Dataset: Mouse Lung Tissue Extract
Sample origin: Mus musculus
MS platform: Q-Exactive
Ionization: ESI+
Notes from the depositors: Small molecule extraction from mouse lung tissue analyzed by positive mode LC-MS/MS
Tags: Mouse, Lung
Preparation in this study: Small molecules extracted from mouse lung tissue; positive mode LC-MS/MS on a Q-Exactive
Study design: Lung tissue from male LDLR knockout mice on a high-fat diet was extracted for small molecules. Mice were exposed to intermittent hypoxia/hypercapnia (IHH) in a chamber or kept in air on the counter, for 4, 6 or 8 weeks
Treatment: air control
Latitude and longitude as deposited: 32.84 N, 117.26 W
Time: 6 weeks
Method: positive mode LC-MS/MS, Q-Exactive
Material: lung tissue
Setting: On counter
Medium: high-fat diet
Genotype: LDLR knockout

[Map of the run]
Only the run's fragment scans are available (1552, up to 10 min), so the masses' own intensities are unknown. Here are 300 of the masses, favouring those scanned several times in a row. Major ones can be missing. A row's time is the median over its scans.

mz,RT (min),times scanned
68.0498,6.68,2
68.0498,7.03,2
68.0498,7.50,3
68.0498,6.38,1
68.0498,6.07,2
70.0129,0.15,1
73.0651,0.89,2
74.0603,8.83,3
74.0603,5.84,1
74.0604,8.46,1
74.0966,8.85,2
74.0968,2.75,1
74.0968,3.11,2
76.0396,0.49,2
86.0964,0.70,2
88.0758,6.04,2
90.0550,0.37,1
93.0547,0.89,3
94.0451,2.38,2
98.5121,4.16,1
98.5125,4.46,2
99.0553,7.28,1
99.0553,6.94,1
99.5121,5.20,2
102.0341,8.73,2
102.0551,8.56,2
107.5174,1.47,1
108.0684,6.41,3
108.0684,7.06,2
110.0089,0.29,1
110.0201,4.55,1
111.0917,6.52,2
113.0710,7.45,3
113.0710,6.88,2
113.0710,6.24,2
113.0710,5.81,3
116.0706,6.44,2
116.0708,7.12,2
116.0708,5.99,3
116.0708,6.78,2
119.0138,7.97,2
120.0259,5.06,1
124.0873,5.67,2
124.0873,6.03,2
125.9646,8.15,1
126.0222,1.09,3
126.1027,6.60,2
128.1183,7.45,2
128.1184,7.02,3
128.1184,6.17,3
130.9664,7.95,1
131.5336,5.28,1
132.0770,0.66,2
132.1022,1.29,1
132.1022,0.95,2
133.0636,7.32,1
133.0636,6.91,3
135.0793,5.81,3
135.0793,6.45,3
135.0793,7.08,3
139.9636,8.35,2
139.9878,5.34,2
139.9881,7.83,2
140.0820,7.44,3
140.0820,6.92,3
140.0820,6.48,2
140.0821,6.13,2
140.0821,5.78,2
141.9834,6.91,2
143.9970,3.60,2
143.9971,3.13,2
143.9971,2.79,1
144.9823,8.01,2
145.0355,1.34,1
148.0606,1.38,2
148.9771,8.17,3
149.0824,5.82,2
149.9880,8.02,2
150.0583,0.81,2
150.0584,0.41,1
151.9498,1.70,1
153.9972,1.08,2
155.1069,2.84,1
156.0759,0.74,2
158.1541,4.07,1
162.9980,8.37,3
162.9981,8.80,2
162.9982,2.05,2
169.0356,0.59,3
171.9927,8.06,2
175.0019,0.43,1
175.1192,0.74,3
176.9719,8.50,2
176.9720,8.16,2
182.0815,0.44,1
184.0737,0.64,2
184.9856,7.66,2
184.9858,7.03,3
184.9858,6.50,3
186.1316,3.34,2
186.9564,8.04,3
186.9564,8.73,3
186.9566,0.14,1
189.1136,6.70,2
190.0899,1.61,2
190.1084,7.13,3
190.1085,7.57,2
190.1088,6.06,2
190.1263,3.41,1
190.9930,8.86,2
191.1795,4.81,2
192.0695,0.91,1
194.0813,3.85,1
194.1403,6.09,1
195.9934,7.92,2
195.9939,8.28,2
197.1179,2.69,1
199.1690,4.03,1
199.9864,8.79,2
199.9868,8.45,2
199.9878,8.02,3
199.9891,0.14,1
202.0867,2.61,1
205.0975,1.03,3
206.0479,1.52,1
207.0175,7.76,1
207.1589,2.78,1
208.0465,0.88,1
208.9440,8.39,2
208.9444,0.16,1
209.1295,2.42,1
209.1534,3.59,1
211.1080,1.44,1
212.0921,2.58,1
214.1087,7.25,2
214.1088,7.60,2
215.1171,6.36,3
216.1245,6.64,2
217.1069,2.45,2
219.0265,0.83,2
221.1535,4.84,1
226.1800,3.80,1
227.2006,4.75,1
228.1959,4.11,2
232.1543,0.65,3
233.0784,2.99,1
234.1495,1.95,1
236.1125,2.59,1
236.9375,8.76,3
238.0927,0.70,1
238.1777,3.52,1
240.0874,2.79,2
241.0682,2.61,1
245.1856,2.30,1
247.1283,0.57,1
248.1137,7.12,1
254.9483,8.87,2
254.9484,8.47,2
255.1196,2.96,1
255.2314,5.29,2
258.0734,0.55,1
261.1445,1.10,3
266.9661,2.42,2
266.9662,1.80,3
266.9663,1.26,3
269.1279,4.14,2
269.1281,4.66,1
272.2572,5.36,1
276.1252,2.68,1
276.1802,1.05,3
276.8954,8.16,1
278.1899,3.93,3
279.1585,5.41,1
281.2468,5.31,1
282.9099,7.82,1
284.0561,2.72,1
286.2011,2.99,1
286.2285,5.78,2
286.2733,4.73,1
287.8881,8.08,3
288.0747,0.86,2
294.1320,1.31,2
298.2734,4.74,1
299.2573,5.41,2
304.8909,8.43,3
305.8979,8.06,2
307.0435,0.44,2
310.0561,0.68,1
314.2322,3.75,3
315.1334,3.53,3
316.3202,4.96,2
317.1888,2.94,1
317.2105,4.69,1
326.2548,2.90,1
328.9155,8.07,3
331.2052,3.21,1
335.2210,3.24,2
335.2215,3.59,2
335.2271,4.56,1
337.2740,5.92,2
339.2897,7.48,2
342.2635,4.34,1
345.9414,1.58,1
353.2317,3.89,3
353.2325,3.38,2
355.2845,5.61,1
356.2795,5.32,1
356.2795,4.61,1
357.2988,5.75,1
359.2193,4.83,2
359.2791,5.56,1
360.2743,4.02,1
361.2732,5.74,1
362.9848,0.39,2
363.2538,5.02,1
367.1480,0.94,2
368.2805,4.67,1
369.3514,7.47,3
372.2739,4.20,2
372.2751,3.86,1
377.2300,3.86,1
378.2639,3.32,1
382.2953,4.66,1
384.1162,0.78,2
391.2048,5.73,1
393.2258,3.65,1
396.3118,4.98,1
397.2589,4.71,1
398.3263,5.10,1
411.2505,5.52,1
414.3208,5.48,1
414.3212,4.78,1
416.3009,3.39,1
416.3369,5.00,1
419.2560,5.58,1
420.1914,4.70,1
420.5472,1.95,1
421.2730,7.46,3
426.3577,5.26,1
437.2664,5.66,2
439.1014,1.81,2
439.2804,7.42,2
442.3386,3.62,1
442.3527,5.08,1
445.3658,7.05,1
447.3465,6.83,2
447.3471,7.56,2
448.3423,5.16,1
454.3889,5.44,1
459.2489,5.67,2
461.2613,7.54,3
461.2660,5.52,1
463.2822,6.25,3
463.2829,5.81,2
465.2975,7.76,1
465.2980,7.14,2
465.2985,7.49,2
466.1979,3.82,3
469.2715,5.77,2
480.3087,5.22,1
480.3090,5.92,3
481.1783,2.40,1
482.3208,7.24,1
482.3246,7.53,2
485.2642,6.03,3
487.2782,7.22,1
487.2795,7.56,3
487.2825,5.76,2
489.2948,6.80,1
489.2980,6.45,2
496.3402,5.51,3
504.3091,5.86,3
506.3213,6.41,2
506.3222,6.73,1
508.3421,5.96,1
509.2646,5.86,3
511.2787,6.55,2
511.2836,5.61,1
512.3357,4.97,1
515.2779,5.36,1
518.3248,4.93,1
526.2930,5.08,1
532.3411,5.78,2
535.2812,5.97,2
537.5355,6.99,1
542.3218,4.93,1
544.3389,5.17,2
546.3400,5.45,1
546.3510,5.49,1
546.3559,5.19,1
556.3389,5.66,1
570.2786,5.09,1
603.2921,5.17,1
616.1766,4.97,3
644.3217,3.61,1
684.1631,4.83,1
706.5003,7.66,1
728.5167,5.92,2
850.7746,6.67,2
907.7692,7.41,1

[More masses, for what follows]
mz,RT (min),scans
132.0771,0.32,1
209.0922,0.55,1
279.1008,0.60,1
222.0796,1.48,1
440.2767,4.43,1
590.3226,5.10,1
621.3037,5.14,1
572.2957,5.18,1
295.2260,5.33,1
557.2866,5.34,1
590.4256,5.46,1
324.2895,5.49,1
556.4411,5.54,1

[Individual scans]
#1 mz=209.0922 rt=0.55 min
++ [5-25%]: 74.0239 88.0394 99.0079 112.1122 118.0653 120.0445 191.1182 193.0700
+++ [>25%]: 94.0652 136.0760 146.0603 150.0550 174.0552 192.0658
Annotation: Putatively Kynurenine (C10H12N2O3, [M+H]+): Nc1ccccc1C(=O)CC(N)C(=O)O.
Annotated peaks:
- 192.0658 = C10H10NO3+
- 174.0552 = C10H8NO2+
- 150.0550 = C8H8NO2+
- 146.0603 = C9H8NO+
- 136.0760 = C8H10NO+
- 120.0445 = C7H6NO+
- 118.0653 = C8H8N+
- 99.0079 = C4H3O3+
- 94.0652 = C6H8N+
- 88.0394 = C3H6NO2+
- 74.0239 = C2H4NO2+

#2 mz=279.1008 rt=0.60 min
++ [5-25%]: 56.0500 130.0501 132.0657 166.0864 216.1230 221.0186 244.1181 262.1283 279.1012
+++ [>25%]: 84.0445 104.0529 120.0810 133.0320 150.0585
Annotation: Likely gamma-Glutamylmethionine, CSCCC(NC(=O)CCC(N)C(=O)O)C(=O)O or a close isomer (C10H18N2O5S, [M+H]+).
Candidates for C10H18N2O5S [M+H]+, with the chance of each:
- 0.47 gamma-Glutamylmethionine, CSCCC(NC(=O)CCC(N)C(=O)O)C(=O)O
- 0.53 not listed
Annotated peaks:
- 279.1012 = precursor
- 216.1230 = C10H18NO4+
- 166.0864 = C9H12NO2+
- 150.0585 = C5H12NO2S+
- 133.0320 = C5H9O2S+
- 132.0657 = C5H10NO3+
- 130.0501 = C5H8NO3+
- 120.0810 = C8H10N+
- 104.0529 = C4H10NS+
- 84.0445 = C4H6NO+
- 56.0500 = C3H6N+

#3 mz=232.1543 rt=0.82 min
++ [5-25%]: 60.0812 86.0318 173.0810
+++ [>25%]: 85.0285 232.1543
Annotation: CAR 4:0, C11H21NO4, [M+H]+ (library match). Branching and the place of the chain on the backbone are not determined. (acylcarnitine).
Annotated peaks:
- 232.1543 = precursor
- 173.0810 = C8H13O4+
- 85.0285 = C4H5O2+
- 60.0812 = C3H10N+

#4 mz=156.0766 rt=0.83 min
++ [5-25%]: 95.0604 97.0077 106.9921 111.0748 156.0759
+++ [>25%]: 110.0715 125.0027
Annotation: histidine, NC(Cc1c[nH]cn1)C(=O)O; C6H9N3O2, [M+H]+. No standard was run. Class: Carboxylic acids and derivatives.
Candidates for C6H9N3O2 [M+H]+, with the chance of each:
- 0.94 histidine, NC(Cc1c[nH]cn1)C(=O)O
- 0.06 not listed
Annotated peaks:
- 156.0759 = precursor
- 110.0715 = C5H8N3+ histidine immonium
- 95.0604 = C5H7N2+

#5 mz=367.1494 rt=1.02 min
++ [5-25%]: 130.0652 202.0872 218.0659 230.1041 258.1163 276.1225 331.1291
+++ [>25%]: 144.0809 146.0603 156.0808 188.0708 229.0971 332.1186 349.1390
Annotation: Likely 1-beta-D-Glucopyranosyl-L-tryptophan, NC(Cc1cn(C2OC(CO)C(O)C(O)C2O)c2ccccc12)C(=O)O or a close isomer (C17H22N2O7, [M+H]+).
Annotated peaks:
- 349.1390 = C17H21N2O6+
- 331.1291 = C17H19N2O5+
- 276.1225 = C15H18NO4+
- 230.1041 = C10H16NO5+
- 229.0971 = C13H13N2O2+
- 218.0659 = C8H12NO6+
- 202.0872 = C12H12NO2+
- 188.0708 = C11H10NO2+
- 156.0808 = C11H10N+
- 146.0603 = C9H8NO+
- 144.0809 = C10H10N+
- 130.0652 = C9H8N+

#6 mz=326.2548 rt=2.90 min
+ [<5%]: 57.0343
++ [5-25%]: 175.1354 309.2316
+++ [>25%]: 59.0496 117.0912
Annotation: [M+NH4]+ of C15H32O6, probably PPG (5), CC(O)COC(C)COC(C)COC(C)COC(C)CO. Class: Organooxygen compounds.
Candidates for C15H32O6 [M+NH4]+, with the chance of each:
- 0.70 PPG (5), CC(O)COC(C)COC(C)COC(C)COC(C)CO
- 0.09 OCCCOCCCOCCCOCCCOCCCO
- 0.03 CC(O)COCC(C)OC(C)COCC(C)OC(C)CO
- 0.18 not listed
Annotated peaks:
- 175.1354 = C12H17N+•
- 117.0912 = C6H13O2+
- 59.0496 = C3H7O+
- 57.0343 = C3H5O+

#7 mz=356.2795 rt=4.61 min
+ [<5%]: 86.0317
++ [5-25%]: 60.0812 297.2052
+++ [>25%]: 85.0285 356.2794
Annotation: CAR 13:1, C20H37NO4, [M+H]+; acylcarnitine by its class-specific fragments. Double-bond position and branching are not determined.
Annotated peaks:
- 356.2794 = precursor
- 297.2052 = C17H29O4+
- 85.0285 = C4H5O2+
- 60.0812 = C3H10N+

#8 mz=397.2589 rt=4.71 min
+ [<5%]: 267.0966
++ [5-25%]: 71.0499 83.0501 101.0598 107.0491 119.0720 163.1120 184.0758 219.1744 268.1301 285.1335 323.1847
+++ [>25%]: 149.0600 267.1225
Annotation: [M+H]+ of C22H36O6, probably CC(C)(C)c1cc(CCC(=O)OCC(CO)(CO)CO)cc(C(C)(C)C)c1O.
Candidates for C22H36O6 [M+H]+, with the chance of each:
- 0.70 CC(C)(C)c1cc(CCC(=O)OCC(CO)(CO)CO)cc(C(C)(C)C)c1O
- 0.03 CC(C)(C)c1cc(CCC(=O)C(O)C(CO)(CO)CO)cc(C(C)(C)C)c1O
- 0.27 not listed
Annotated peaks:
- 323.1847 = C18H27O5+
- 285.1335 = C14H21O6+
- 268.1301 = C14H20O5+•
- 267.1225 = C14H19O5+
- 219.1744 = C15H23O+
- 163.1120 = C11H15O+
- 149.0600 = C9H9O2+
- 107.0491 = C7H7O+ hydroxybenzyl
- 101.0598 = C5H9O2+
- 83.0501 = C5H7O+
- 71.0499 = C4H7O+

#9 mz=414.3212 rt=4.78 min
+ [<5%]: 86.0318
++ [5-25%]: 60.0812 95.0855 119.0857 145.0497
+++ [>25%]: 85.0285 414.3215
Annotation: acylcarnitine; CAR 16:1;O; C23H43NO5; [M+H]+. Only the carbons, unsaturation and extra oxygens of the chain are known.
Annotated peaks:
- 414.3215 = precursor
- 145.0497 = C6H9O4+
- 119.0857 = C9H11+
- 95.0855 = C7H11+
- 85.0285 = C4H5O2+
- 60.0812 = C3H10N+

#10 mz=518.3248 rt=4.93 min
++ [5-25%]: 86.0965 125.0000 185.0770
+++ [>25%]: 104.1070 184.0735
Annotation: lysophosphatidylcholine; LPC 18:3; C26H48NO7P; [M+H]+. The chain is known only by its carbons and double bonds.
Annotated peaks:
- 184.0735 = C5H15NO4P+
- 125.0000 = C2H6O4P+
- 104.1070 = C5H14NO+
- 86.0965 = C5H12N+

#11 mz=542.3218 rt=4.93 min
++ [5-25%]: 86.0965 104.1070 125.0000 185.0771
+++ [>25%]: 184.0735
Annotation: Fragments are those of a lysophosphatidylcholine. Mass fits LPC 20:5, C28H48NO7P, as [M+H]+.
Annotated peaks:
- 184.0735 = C5H15NO4P+
- 125.0000 = C2H6O4P+
- 104.1070 = C5H14NO+
- 86.0965 = C5H12N+

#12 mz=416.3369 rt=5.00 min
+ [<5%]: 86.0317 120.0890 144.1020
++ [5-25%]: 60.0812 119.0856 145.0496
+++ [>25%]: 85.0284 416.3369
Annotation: Level 3: CAR 16:0;O | C23H45NO5 | [M+H]+. Only the carbons, unsaturation and extra oxygens of the chain are known.
Annotated peaks:
- 416.3369 = precursor
- 145.0496 = C6H9O4+
- 144.1020 = C7H14NO2+
- 119.0856 = C9H11+
- 85.0284 = C4H5O2+
- 60.0812 = C3H10N+

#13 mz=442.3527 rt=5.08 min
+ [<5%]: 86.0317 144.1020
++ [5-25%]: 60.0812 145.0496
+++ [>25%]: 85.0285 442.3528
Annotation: CAR 18:1;O, C25H47NO5, [M+H]+; acylcarnitine by its class-specific fragments.
Annotated peaks:
- 442.3528 = precursor
- 145.0496 = C6H9O4+
- 144.1020 = C7H14NO2+
- 85.0285 = C4H5O2+
- 60.0812 = C3H10N+

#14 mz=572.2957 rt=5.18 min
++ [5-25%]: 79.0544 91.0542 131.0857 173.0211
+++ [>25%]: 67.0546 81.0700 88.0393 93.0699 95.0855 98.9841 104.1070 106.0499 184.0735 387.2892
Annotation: Tentatively the lipid LPS 22:5 (C28H46NO9P, [M+H]+).
Annotated peaks:
- 387.2892 = C25H39O3+
- 184.0735 = C5H15NO4P+
- 173.0211 = C3H10O6P+
- 131.0857 = C10H11+
- 106.0499 = C3H8NO3+
- 104.1070 = C5H14NO+
- 98.9841 = H4O4P+
- 95.0855 = C7H11+
- 93.0699 = C7H9+
- 91.0542 = C7H7+
- 88.0393 = C3H6NO2+
- 81.0700 = C6H9+
- 79.0544 = C6H7+
- 67.0546 = C5H7+

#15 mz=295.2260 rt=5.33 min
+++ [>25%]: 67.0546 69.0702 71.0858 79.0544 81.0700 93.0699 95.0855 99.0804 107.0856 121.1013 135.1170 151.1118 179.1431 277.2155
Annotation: Tentatively the lipid FA 18:3;O (C18H30O3, [M+H]+).
Annotated peaks:
- 277.2155 = C18H29O2+
- 179.1431 = C12H19O+
- 151.1118 = C10H15O+
- 135.1170 = C10H15+
- 121.1013 = C9H13+
- 107.0856 = C8H11+
- 99.0804 = C6H11O+
- 95.0855 = C7H11+
- 93.0699 = C7H9+
- 81.0700 = C6H9+
- 79.0544 = C6H7+
- 71.0858 = C5H11+
- 69.0702 = C5H9+
- 67.0546 = C5H7+

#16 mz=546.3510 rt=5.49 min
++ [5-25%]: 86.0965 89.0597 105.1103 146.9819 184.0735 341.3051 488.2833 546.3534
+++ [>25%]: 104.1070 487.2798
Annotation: C26H54NO7P, seen as [M+Na]+: LPC 18:0.
Annotated peaks:
- 546.3534 = precursor
- 487.2798 = C23H45NaO7P+
- 341.3051 = C21H41O3+
- 146.9819 = C2H5NaO4P+
- 104.1070 = C5H14NO+
- 86.0965 = C5H12N+

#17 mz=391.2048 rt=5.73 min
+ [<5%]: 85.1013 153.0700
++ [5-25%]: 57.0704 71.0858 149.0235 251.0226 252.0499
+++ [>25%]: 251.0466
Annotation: Level 2: Isodecyl diphenyl phosphate | C22H31O4P | [M+H]+ | CC(C)CCCCCCCOP(=O)(Oc1ccccc1)Oc1ccccc1 Regioisomers cannot be ruled out by MS2.
Annotated peaks:
- 251.0466 = C12H12O4P+
- 153.0700 = C12H9+
- 85.1013 = C6H13+
- 71.0858 = C5H11+
- 57.0704 = C4H9+

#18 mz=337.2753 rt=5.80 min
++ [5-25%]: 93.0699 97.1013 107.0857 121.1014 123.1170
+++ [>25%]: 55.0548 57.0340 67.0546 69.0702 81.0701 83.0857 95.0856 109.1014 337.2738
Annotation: Probably MG 18:2, C21H38O4, as [M+H-H2O]+.
Annotated peaks:
- 337.2738 = precursor
- 123.1170 = C9H15+
- 121.1014 = C9H13+
- 109.1014 = C8H13+
- 107.0857 = C8H11+
- 97.1013 = C7H13+
- 95.0856 = C7H11+
- 93.0699 = C7H9+
- 83.0857 = C6H11+
- 81.0701 = C6H9+
- 69.0702 = C5H9+
- 67.0546 = C5H7+
- 57.0340 = C3H5O+
- 55.0548 = C4H7+

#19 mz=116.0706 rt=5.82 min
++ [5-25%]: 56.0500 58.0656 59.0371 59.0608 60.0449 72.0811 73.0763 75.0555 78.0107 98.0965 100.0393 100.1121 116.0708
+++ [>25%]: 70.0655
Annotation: [M+H]+ of C5H9NO2, probably Proline, O=C(O)C1CCCN1. Class: Carboxylic acids and derivatives.
Candidates for C5H9NO2 [M+H]+, with the chance of each:
- 0.71 Proline, O=C(O)C1CCCN1
- 0.05 2-(prop-1-enylamino)acetic acid, CC=CNCC(=O)O
- 0.24 not listed
Annotated peaks:
- 116.0708 = precursor
- 100.0393 = C4H6NO2+
- 72.0811 = C4H10N+
- 70.0655 = C4H8N+ pyrrolinium (proline/pyrrolidine immonium)
- 60.0449 = C2H6NO+
- 58.0656 = C3H8N+
- 56.0500 = C3H6N+

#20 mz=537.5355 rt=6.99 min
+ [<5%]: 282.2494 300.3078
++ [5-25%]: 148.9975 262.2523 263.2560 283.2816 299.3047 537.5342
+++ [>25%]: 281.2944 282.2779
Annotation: Tentatively N-[2-(hexadecanoylamino)ethyl]hexadecanamide, CCCCCCCCCCCCCCCC(=O)NCCNC(=O)CCCCCCCCCCCCCCC or a related isomer (C34H68N2O2, [M+H]+). Class: Fatty Acyls.
Annotated peaks:
- 537.5342 = precursor
- 299.3047 = C18H39N2O+
- 282.2779 = C18H36NO+
- 281.2944 = C18H37N2+
- 262.2523 = C18H32N+

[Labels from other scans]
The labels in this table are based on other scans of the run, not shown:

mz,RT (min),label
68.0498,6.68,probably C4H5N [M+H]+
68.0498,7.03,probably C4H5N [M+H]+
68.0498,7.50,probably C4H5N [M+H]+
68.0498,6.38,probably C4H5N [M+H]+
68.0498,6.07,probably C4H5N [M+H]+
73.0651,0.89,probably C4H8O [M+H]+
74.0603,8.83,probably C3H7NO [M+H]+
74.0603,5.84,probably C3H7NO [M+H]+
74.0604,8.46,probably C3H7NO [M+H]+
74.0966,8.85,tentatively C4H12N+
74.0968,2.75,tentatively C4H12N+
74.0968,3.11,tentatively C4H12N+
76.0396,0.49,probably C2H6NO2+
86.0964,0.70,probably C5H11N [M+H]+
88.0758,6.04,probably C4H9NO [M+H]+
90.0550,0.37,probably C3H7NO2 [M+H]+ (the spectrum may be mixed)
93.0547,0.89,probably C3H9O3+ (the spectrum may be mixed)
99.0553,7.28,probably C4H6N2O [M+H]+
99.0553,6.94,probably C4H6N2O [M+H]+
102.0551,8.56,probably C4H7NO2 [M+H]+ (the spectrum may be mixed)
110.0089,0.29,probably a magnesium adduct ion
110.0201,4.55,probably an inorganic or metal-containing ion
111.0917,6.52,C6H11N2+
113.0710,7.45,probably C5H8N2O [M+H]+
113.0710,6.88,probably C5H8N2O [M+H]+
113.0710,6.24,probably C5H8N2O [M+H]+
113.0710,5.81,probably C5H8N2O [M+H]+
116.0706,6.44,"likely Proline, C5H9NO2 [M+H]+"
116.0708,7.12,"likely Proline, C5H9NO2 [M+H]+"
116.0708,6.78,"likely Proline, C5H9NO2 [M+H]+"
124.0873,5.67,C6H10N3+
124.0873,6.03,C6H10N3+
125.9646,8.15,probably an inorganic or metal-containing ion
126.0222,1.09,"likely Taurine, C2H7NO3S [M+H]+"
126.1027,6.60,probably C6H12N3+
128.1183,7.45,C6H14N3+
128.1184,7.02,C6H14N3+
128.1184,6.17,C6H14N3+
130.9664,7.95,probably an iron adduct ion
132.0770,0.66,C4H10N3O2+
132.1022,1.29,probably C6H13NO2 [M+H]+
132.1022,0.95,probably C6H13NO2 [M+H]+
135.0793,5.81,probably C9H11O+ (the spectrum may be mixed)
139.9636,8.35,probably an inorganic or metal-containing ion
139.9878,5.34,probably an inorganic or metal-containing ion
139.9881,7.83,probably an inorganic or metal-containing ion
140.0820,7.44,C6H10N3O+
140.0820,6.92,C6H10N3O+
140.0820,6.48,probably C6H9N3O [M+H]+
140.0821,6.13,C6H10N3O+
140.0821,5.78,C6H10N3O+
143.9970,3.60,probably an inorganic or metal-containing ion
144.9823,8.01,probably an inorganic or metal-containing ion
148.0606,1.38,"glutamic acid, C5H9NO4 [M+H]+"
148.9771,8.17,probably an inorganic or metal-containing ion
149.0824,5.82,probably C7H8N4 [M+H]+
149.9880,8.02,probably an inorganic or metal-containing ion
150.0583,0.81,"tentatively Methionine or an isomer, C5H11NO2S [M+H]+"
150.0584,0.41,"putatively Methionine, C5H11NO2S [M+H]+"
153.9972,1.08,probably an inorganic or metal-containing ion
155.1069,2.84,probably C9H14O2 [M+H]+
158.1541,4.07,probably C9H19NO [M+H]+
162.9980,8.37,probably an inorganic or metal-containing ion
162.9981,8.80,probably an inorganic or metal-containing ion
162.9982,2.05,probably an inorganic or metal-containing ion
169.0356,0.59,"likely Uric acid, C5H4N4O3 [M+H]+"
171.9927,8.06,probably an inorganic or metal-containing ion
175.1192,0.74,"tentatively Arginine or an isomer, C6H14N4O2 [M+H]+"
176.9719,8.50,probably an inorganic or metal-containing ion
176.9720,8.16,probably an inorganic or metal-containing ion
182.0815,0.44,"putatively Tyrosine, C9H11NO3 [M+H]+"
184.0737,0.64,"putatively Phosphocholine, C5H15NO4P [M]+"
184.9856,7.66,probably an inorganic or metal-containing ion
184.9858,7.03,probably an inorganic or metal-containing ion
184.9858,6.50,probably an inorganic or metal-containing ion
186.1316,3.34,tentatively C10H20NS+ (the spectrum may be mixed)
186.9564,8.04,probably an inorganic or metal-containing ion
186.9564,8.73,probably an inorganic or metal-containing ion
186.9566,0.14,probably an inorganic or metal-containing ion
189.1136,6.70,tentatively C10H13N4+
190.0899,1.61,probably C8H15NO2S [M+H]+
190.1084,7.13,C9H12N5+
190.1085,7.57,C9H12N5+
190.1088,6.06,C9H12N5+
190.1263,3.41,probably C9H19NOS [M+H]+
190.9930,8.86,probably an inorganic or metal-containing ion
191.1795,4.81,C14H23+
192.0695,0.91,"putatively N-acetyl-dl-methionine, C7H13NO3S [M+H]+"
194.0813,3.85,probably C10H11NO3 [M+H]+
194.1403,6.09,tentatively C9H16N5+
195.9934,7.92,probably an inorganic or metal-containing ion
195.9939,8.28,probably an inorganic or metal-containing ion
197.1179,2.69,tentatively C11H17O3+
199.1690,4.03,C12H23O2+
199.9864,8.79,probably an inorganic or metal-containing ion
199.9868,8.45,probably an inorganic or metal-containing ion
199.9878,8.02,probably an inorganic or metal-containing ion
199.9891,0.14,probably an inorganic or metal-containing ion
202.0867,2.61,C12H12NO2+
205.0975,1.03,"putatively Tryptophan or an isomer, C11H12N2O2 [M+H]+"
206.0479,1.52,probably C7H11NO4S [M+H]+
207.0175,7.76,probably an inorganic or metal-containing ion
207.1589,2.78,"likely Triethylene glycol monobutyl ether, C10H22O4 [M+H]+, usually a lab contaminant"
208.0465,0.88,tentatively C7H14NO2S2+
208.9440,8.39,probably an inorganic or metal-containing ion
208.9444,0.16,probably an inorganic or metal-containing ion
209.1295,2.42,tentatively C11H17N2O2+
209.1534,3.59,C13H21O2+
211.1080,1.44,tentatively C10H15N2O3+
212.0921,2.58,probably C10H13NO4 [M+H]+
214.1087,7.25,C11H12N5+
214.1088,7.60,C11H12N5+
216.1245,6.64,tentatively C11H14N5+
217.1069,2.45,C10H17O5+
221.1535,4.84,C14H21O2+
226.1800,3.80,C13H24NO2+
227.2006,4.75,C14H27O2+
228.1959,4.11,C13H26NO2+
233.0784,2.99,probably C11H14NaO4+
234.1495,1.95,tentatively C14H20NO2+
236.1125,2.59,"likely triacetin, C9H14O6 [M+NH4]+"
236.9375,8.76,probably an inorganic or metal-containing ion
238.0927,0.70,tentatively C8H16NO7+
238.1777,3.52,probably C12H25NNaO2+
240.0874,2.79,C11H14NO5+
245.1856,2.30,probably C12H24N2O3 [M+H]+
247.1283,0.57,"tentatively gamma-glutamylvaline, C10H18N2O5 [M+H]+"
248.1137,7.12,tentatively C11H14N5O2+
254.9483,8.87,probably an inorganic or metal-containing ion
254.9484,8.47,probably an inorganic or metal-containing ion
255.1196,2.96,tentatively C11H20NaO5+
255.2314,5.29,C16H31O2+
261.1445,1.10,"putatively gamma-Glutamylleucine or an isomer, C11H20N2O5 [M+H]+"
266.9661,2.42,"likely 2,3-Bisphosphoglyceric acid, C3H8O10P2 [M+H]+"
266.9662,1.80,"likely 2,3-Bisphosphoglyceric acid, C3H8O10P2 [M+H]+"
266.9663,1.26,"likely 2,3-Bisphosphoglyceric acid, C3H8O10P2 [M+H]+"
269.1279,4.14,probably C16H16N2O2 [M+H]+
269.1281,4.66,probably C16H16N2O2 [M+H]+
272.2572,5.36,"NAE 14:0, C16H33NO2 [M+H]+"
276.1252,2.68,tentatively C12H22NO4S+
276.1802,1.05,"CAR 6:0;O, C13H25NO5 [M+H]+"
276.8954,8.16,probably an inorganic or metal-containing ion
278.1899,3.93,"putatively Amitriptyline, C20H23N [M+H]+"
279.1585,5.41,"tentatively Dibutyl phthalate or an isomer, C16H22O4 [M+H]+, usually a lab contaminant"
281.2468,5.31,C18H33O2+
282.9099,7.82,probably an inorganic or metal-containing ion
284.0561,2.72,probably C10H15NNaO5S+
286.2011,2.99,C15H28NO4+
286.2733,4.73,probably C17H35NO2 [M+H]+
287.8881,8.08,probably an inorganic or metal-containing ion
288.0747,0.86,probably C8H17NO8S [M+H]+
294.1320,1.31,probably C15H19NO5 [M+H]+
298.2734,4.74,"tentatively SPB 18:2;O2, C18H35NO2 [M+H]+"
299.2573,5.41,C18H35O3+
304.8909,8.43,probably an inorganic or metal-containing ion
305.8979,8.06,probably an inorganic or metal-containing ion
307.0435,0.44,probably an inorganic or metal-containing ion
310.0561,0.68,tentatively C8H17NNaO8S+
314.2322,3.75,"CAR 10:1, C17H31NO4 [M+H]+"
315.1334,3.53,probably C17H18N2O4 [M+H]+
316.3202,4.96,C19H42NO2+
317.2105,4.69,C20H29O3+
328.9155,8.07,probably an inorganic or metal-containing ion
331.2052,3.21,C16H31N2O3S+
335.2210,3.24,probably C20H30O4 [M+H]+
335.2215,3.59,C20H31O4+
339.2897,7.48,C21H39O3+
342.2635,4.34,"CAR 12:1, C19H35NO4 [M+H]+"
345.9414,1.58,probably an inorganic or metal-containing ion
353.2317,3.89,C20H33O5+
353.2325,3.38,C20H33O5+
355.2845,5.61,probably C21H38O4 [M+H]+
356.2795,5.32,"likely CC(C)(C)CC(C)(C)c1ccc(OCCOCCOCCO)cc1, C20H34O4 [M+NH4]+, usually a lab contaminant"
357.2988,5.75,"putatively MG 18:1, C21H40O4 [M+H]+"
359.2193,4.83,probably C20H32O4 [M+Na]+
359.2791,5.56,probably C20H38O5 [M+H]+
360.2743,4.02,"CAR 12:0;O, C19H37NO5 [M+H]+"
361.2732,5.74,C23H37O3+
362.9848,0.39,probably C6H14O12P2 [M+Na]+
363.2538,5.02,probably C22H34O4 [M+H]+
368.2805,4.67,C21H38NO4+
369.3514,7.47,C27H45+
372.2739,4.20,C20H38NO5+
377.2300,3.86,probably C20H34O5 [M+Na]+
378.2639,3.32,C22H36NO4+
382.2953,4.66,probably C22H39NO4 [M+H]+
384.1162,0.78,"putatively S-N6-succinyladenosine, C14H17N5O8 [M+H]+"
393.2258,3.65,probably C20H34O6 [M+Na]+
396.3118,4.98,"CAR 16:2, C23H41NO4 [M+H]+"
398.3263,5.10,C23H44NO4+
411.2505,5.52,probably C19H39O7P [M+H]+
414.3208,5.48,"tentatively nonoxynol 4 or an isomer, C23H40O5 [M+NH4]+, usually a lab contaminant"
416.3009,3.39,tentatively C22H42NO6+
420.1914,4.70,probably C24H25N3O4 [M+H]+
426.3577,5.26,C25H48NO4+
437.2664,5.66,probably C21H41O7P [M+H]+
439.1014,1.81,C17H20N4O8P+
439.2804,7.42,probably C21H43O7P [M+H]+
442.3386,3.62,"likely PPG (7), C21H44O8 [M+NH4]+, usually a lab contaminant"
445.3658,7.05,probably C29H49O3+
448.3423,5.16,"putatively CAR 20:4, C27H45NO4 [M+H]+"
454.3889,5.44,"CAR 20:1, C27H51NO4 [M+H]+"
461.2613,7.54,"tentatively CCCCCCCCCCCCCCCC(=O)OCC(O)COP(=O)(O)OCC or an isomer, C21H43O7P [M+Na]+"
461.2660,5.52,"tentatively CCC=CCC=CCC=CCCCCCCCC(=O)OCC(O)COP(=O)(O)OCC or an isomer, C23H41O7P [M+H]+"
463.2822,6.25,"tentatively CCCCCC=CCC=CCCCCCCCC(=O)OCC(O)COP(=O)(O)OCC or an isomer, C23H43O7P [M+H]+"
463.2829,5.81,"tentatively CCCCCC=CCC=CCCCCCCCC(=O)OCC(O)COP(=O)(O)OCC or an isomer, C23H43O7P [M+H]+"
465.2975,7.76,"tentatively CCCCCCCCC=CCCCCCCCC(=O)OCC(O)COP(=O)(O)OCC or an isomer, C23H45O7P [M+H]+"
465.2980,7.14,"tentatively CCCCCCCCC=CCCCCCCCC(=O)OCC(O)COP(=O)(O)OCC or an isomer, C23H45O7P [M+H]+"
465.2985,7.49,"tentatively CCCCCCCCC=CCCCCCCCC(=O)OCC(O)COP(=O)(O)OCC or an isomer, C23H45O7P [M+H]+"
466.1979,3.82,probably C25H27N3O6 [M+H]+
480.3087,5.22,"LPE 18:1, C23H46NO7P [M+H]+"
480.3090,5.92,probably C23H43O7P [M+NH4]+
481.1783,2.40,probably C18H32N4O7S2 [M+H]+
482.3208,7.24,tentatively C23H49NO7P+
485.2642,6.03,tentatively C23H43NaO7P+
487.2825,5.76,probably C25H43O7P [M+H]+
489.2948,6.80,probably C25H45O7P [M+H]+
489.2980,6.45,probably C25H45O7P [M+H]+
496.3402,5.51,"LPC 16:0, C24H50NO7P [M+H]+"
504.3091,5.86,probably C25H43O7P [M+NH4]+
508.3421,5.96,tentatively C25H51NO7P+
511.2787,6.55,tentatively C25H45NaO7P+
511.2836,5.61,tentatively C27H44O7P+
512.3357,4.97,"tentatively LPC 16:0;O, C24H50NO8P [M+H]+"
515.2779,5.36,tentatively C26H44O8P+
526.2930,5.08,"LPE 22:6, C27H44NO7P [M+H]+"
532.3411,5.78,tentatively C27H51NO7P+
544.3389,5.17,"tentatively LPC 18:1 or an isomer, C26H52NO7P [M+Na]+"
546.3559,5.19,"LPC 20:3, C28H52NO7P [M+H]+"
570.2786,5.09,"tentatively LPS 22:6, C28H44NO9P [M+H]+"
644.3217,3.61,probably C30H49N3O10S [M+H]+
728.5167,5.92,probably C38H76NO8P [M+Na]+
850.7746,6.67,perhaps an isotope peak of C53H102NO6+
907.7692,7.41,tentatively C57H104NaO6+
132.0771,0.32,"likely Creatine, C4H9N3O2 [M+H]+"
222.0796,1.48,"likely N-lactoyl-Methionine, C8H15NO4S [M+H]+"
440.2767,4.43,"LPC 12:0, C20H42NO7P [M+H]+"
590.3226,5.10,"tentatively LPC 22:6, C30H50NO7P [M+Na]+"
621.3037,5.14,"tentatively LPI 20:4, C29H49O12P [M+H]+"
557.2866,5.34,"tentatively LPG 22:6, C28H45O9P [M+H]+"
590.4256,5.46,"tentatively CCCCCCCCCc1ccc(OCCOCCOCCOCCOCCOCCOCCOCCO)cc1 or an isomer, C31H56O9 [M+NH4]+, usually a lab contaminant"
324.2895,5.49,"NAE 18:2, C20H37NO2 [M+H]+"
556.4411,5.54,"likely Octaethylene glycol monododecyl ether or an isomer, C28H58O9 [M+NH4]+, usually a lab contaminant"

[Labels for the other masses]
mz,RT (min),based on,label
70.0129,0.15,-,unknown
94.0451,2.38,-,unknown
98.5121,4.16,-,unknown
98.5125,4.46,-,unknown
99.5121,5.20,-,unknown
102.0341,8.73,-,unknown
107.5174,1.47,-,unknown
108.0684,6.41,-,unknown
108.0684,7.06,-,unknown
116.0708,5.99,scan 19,"likely Proline, C5H9NO2 [M+H]+"
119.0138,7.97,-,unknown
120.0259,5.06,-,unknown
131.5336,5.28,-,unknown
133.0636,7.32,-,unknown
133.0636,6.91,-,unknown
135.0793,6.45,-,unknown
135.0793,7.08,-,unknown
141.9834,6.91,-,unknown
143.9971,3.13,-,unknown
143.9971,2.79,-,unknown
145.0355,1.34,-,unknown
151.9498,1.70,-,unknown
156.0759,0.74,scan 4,"histidine, C6H9N3O2 [M+H]+"
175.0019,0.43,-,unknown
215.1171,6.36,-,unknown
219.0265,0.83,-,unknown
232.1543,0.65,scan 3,"putatively CAR 4:0, C11H21NO4 [M+H]+"
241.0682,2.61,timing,probably [M+Na]+ of the molecule that gives 236.1125 (likely triacetin)
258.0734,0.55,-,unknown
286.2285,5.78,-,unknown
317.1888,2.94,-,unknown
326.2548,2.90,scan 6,"likely PPG (5), C15H32O6 [M+NH4]+, usually a lab contaminant"
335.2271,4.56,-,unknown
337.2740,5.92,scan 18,"likely MG 18:2, C21H38O4 [M+H-H2O]+"
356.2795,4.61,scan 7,"CAR 13:1, C20H37NO4 [M+H]+"
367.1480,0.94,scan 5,"likely 1-beta-D-Glucopyranosyl-L-tryptophan or an isomer, C17H22N2O7 [M+H]+"
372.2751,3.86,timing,probably [M+NH4]+ of the molecule that gives 377.2300 (C20H34O5)
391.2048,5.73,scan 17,"putatively Isodecyl diphenyl phosphate, C22H31O4P [M+H]+, usually a lab contaminant"
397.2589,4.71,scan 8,"likely CC(C)(C)c1cc(CCC(=O)OCC(CO)(CO)CO)cc(C(C)(C)C)c1O, C22H36O6 [M+H]+, usually a lab contaminant"
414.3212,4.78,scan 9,"CAR 16:1;O, C23H43NO5 [M+H]+"
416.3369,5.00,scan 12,"CAR 16:0;O, C23H45NO5 [M+H]+"
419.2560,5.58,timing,probably [M+H-H2O]+ of the molecule that gives 437.2664 (C21H41O7P)
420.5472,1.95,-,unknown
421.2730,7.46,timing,probably [M+H-H2O]+ of the molecule that gives 439.2804 (C21H43O7P)
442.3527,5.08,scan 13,"CAR 18:1;O, C25H47NO5 [M+H]+"
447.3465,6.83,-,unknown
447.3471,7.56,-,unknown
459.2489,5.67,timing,probably [M+Na]+ of the molecule that gives 437.2664 (C21H41O7P)
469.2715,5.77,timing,probably [M+H-H2O]+ of the molecule that gives 487.2825 (C25H43O7P)
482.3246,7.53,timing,probably [M+NH4]+ of the molecule that gives 465.2985 (tentatively CCCCCCCCC=CCCCCCCCC(=O)OCC(O)COP(=O)(O)OCC or an isomer)
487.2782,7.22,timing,probably [M+Na]+ of the molecule that gives 465.2980 (tentatively CCCCCCCCC=CCCCCCCCC(=O)OCC(O)COP(=O)(O)OCC or an isomer)
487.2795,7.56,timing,probably [M+Na]+ of the molecule that gives 465.2985 (tentatively CCCCCCCCC=CCCCCCCCC(=O)OCC(O)COP(=O)(O)OCC or an isomer)
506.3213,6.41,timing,probably [M+NH4]+ of the molecule that gives 489.2980 (C25H45O7P)
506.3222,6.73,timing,probably [M+NH4]+ of the molecule that gives 489.2948 (C25H45O7P)
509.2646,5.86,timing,probably [M+Na]+ of the molecule that gives 504.3091 (C25H43O7P)
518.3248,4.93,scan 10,"LPC 18:3, C26H48NO7P [M+H]+"
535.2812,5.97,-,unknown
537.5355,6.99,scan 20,"tentatively N-[2-(hexadecanoylamino)ethyl]hexadecanamide or an isomer, C34H68N2O2 [M+H]+, usually a lab contaminant"
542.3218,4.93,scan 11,"LPC 20:5, C28H48NO7P [M+H]+"
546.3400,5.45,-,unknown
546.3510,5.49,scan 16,"putatively LPC 18:0, C26H54NO7P [M+Na]+"
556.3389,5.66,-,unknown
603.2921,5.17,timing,probably [M+H-H2O]+ of the molecule that gives 621.3037 (tentatively LPI 20:4)
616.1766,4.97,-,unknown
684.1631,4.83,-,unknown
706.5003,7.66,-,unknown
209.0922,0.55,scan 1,"putatively Kynurenine, C10H12N2O3 [M+H]+"
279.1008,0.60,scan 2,"likely gamma-Glutamylmethionine or an isomer, C10H18N2O5S [M+H]+"
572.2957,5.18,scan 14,"tentatively LPS 22:5, C28H46NO9P [M+H]+"
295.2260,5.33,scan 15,"tentatively FA 18:3;O, C18H30O3 [M+H]+"

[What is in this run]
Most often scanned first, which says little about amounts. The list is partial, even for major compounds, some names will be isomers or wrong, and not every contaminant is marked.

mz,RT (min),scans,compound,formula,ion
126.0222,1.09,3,likely Taurine,C2H7NO3S,[M+H]+
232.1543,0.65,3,putatively CAR 4:0,C11H21NO4,[M+H]+
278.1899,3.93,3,putatively Amitriptyline,C20H23N,[M+H]+
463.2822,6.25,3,tentatively CCCCCC=CCC=CCCCCCCCC(=O)OCC(O)COP(=O)(O)OCC or an isomer,C23H43O7P,[M+H]+
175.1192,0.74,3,tentatively Arginine or an isomer,C6H14N4O2,[M+H]+
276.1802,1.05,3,CAR 6:0;O,C13H25NO5,[M+H]+
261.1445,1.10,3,putatively gamma-Glutamylleucine or an isomer,C11H20N2O5,[M+H]+
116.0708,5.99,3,likely Proline,C5H9NO2,[M+H]+
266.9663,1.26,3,"likely 2,3-Bisphosphoglyceric acid",C3H8O10P2,[M+H]+
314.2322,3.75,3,CAR 10:1,C17H31NO4,[M+H]+
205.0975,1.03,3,putatively Tryptophan or an isomer,C11H12N2O2,[M+H]+
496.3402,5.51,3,LPC 16:0,C24H50NO7P,[M+H]+
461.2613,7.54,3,tentatively CCCCCCCCCCCCCCCC(=O)OCC(O)COP(=O)(O)OCC or an isomer,C21H43O7P,[M+Na]+
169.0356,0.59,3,likely Uric acid,C5H4N4O3,[M+H]+
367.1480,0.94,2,likely 1-beta-D-Glucopyranosyl-L-tryptophan or an isomer,C17H22N2O7,[M+H]+
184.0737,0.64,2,putatively Phosphocholine,C5H15NO4P,[M]+
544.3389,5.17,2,tentatively LPC 18:1 or an isomer,C26H52NO7P,[M+Na]+
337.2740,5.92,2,likely MG 18:2,C21H38O4,[M+H-H2O]+
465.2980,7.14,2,tentatively CCCCCCCCC=CCCCCCCCC(=O)OCC(O)COP(=O)(O)OCC or an isomer,C23H45O7P,[M+H]+
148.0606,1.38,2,glutamic acid,C5H9NO4,[M+H]+
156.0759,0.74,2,histidine,C6H9N3O2,[M+H]+
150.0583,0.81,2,tentatively Methionine or an isomer,C5H11NO2S,[M+H]+
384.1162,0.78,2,putatively S-N6-succinyladenosine,C14H17N5O8,[M+H]+
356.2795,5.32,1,"likely CC(C)(C)CC(C)(C)c1ccc(OCCOCCOCCO)cc1, usually a lab contaminant",C20H34O4,[M+NH4]+
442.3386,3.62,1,"likely PPG (7), usually a lab contaminant",C21H44O8,[M+NH4]+
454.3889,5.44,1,CAR 20:1,C27H51NO4,[M+H]+
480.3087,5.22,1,LPE 18:1,C23H46NO7P,[M+H]+
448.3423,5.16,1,putatively CAR 20:4,C27H45NO4,[M+H]+
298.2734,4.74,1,tentatively SPB 18:2;O2,C18H35NO2,[M+H]+
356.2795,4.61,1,CAR 13:1,C20H37NO4,[M+H]+
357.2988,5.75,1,putatively MG 18:1,C21H40O4,[M+H]+
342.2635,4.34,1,CAR 12:1,C19H35NO4,[M+H]+
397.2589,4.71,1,"likely CC(C)(C)c1cc(CCC(=O)OCC(CO)(CO)CO)cc(C(C)(C)C)c1O, usually a lab contaminant",C22H36O6,[M+H]+
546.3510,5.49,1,putatively LPC 18:0,C26H54NO7P,[M+Na]+
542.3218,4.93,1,LPC 20:5,C28H48NO7P,[M+H]+
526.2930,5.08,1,LPE 22:6,C27H44NO7P,[M+H]+
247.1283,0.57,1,tentatively gamma-glutamylvaline,C10H18N2O5,[M+H]+
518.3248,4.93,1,LPC 18:3,C26H48NO7P,[M+H]+
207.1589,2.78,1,"likely Triethylene glycol monobutyl ether, usually a lab contaminant",C10H22O4,[M+H]+
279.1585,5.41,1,"tentatively Dibutyl phthalate or an isomer, usually a lab contaminant",C16H22O4,[M+H]+
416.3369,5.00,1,CAR 16:0;O,C23H45NO5,[M+H]+
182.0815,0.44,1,putatively Tyrosine,C9H11NO3,[M+H]+
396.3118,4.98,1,CAR 16:2,C23H41NO4,[M+H]+
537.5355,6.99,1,"tentatively N-[2-(hexadecanoylamino)ethyl]hexadecanamide or an isomer, usually a lab contaminant",C34H68N2O2,[M+H]+
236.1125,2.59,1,likely triacetin,C9H14O6,[M+NH4]+
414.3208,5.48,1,"tentatively nonoxynol 4 or an isomer, usually a lab contaminant",C23H40O5,[M+NH4]+
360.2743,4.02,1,CAR 12:0;O,C19H37NO5,[M+H]+
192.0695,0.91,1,putatively N-acetyl-dl-methionine,C7H13NO3S,[M+H]+
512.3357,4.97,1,tentatively LPC 16:0;O,C24H50NO8P,[M+H]+
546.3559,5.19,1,LPC 20:3,C28H52NO7P,[M+H]+
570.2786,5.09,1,tentatively LPS 22:6,C28H44NO9P,[M+H]+
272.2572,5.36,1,NAE 14:0,C16H33NO2,[M+H]+
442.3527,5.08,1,CAR 18:1;O,C25H47NO5,[M+H]+
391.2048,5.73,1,"putatively Isodecyl diphenyl phosphate, usually a lab contaminant",C22H31O4P,[M+H]+
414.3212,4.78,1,CAR 16:1;O,C23H43NO5,[M+H]+
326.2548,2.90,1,"likely PPG (5), usually a lab contaminant",C15H32O6,[M+NH4]+
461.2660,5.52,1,tentatively CCC=CCC=CCC=CCCCCCCCC(=O)OCC(O)COP(=O)(O)OCC or an isomer,C23H41O7P,[M+H]+
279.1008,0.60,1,likely gamma-Glutamylmethionine or an isomer,C10H18N2O5S,[M+H]+
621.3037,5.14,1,tentatively LPI 20:4,C29H49O12P,[M+H]+
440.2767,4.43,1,LPC 12:0,C20H42NO7P,[M+H]+
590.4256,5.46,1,"tentatively CCCCCCCCCc1ccc(OCCOCCOCCOCCOCCOCCOCCOCCO)cc1 or an isomer, usually a lab contaminant",C31H56O9,[M+NH4]+
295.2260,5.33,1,tentatively FA 18:3;O,C18H30O3,[M+H]+
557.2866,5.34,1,tentatively LPG 22:6,C28H45O9P,[M+H]+
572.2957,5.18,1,tentatively LPS 22:5,C28H46NO9P,[M+H]+
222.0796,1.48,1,likely N-lactoyl-Methionine,C8H15NO4S,[M+H]+
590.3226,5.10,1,tentatively LPC 22:6,C30H50NO7P,[M+Na]+
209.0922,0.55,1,putatively Kynurenine,C10H12N2O3,[M+H]+
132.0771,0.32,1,likely Creatine,C4H9N3O2,[M+H]+
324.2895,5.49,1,NAE 18:2,C20H37NO2,[M+H]+
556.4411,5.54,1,"likely Octaethylene glycol monododecyl ether or an isomer, usually a lab contaminant",C28H58O9,[M+NH4]+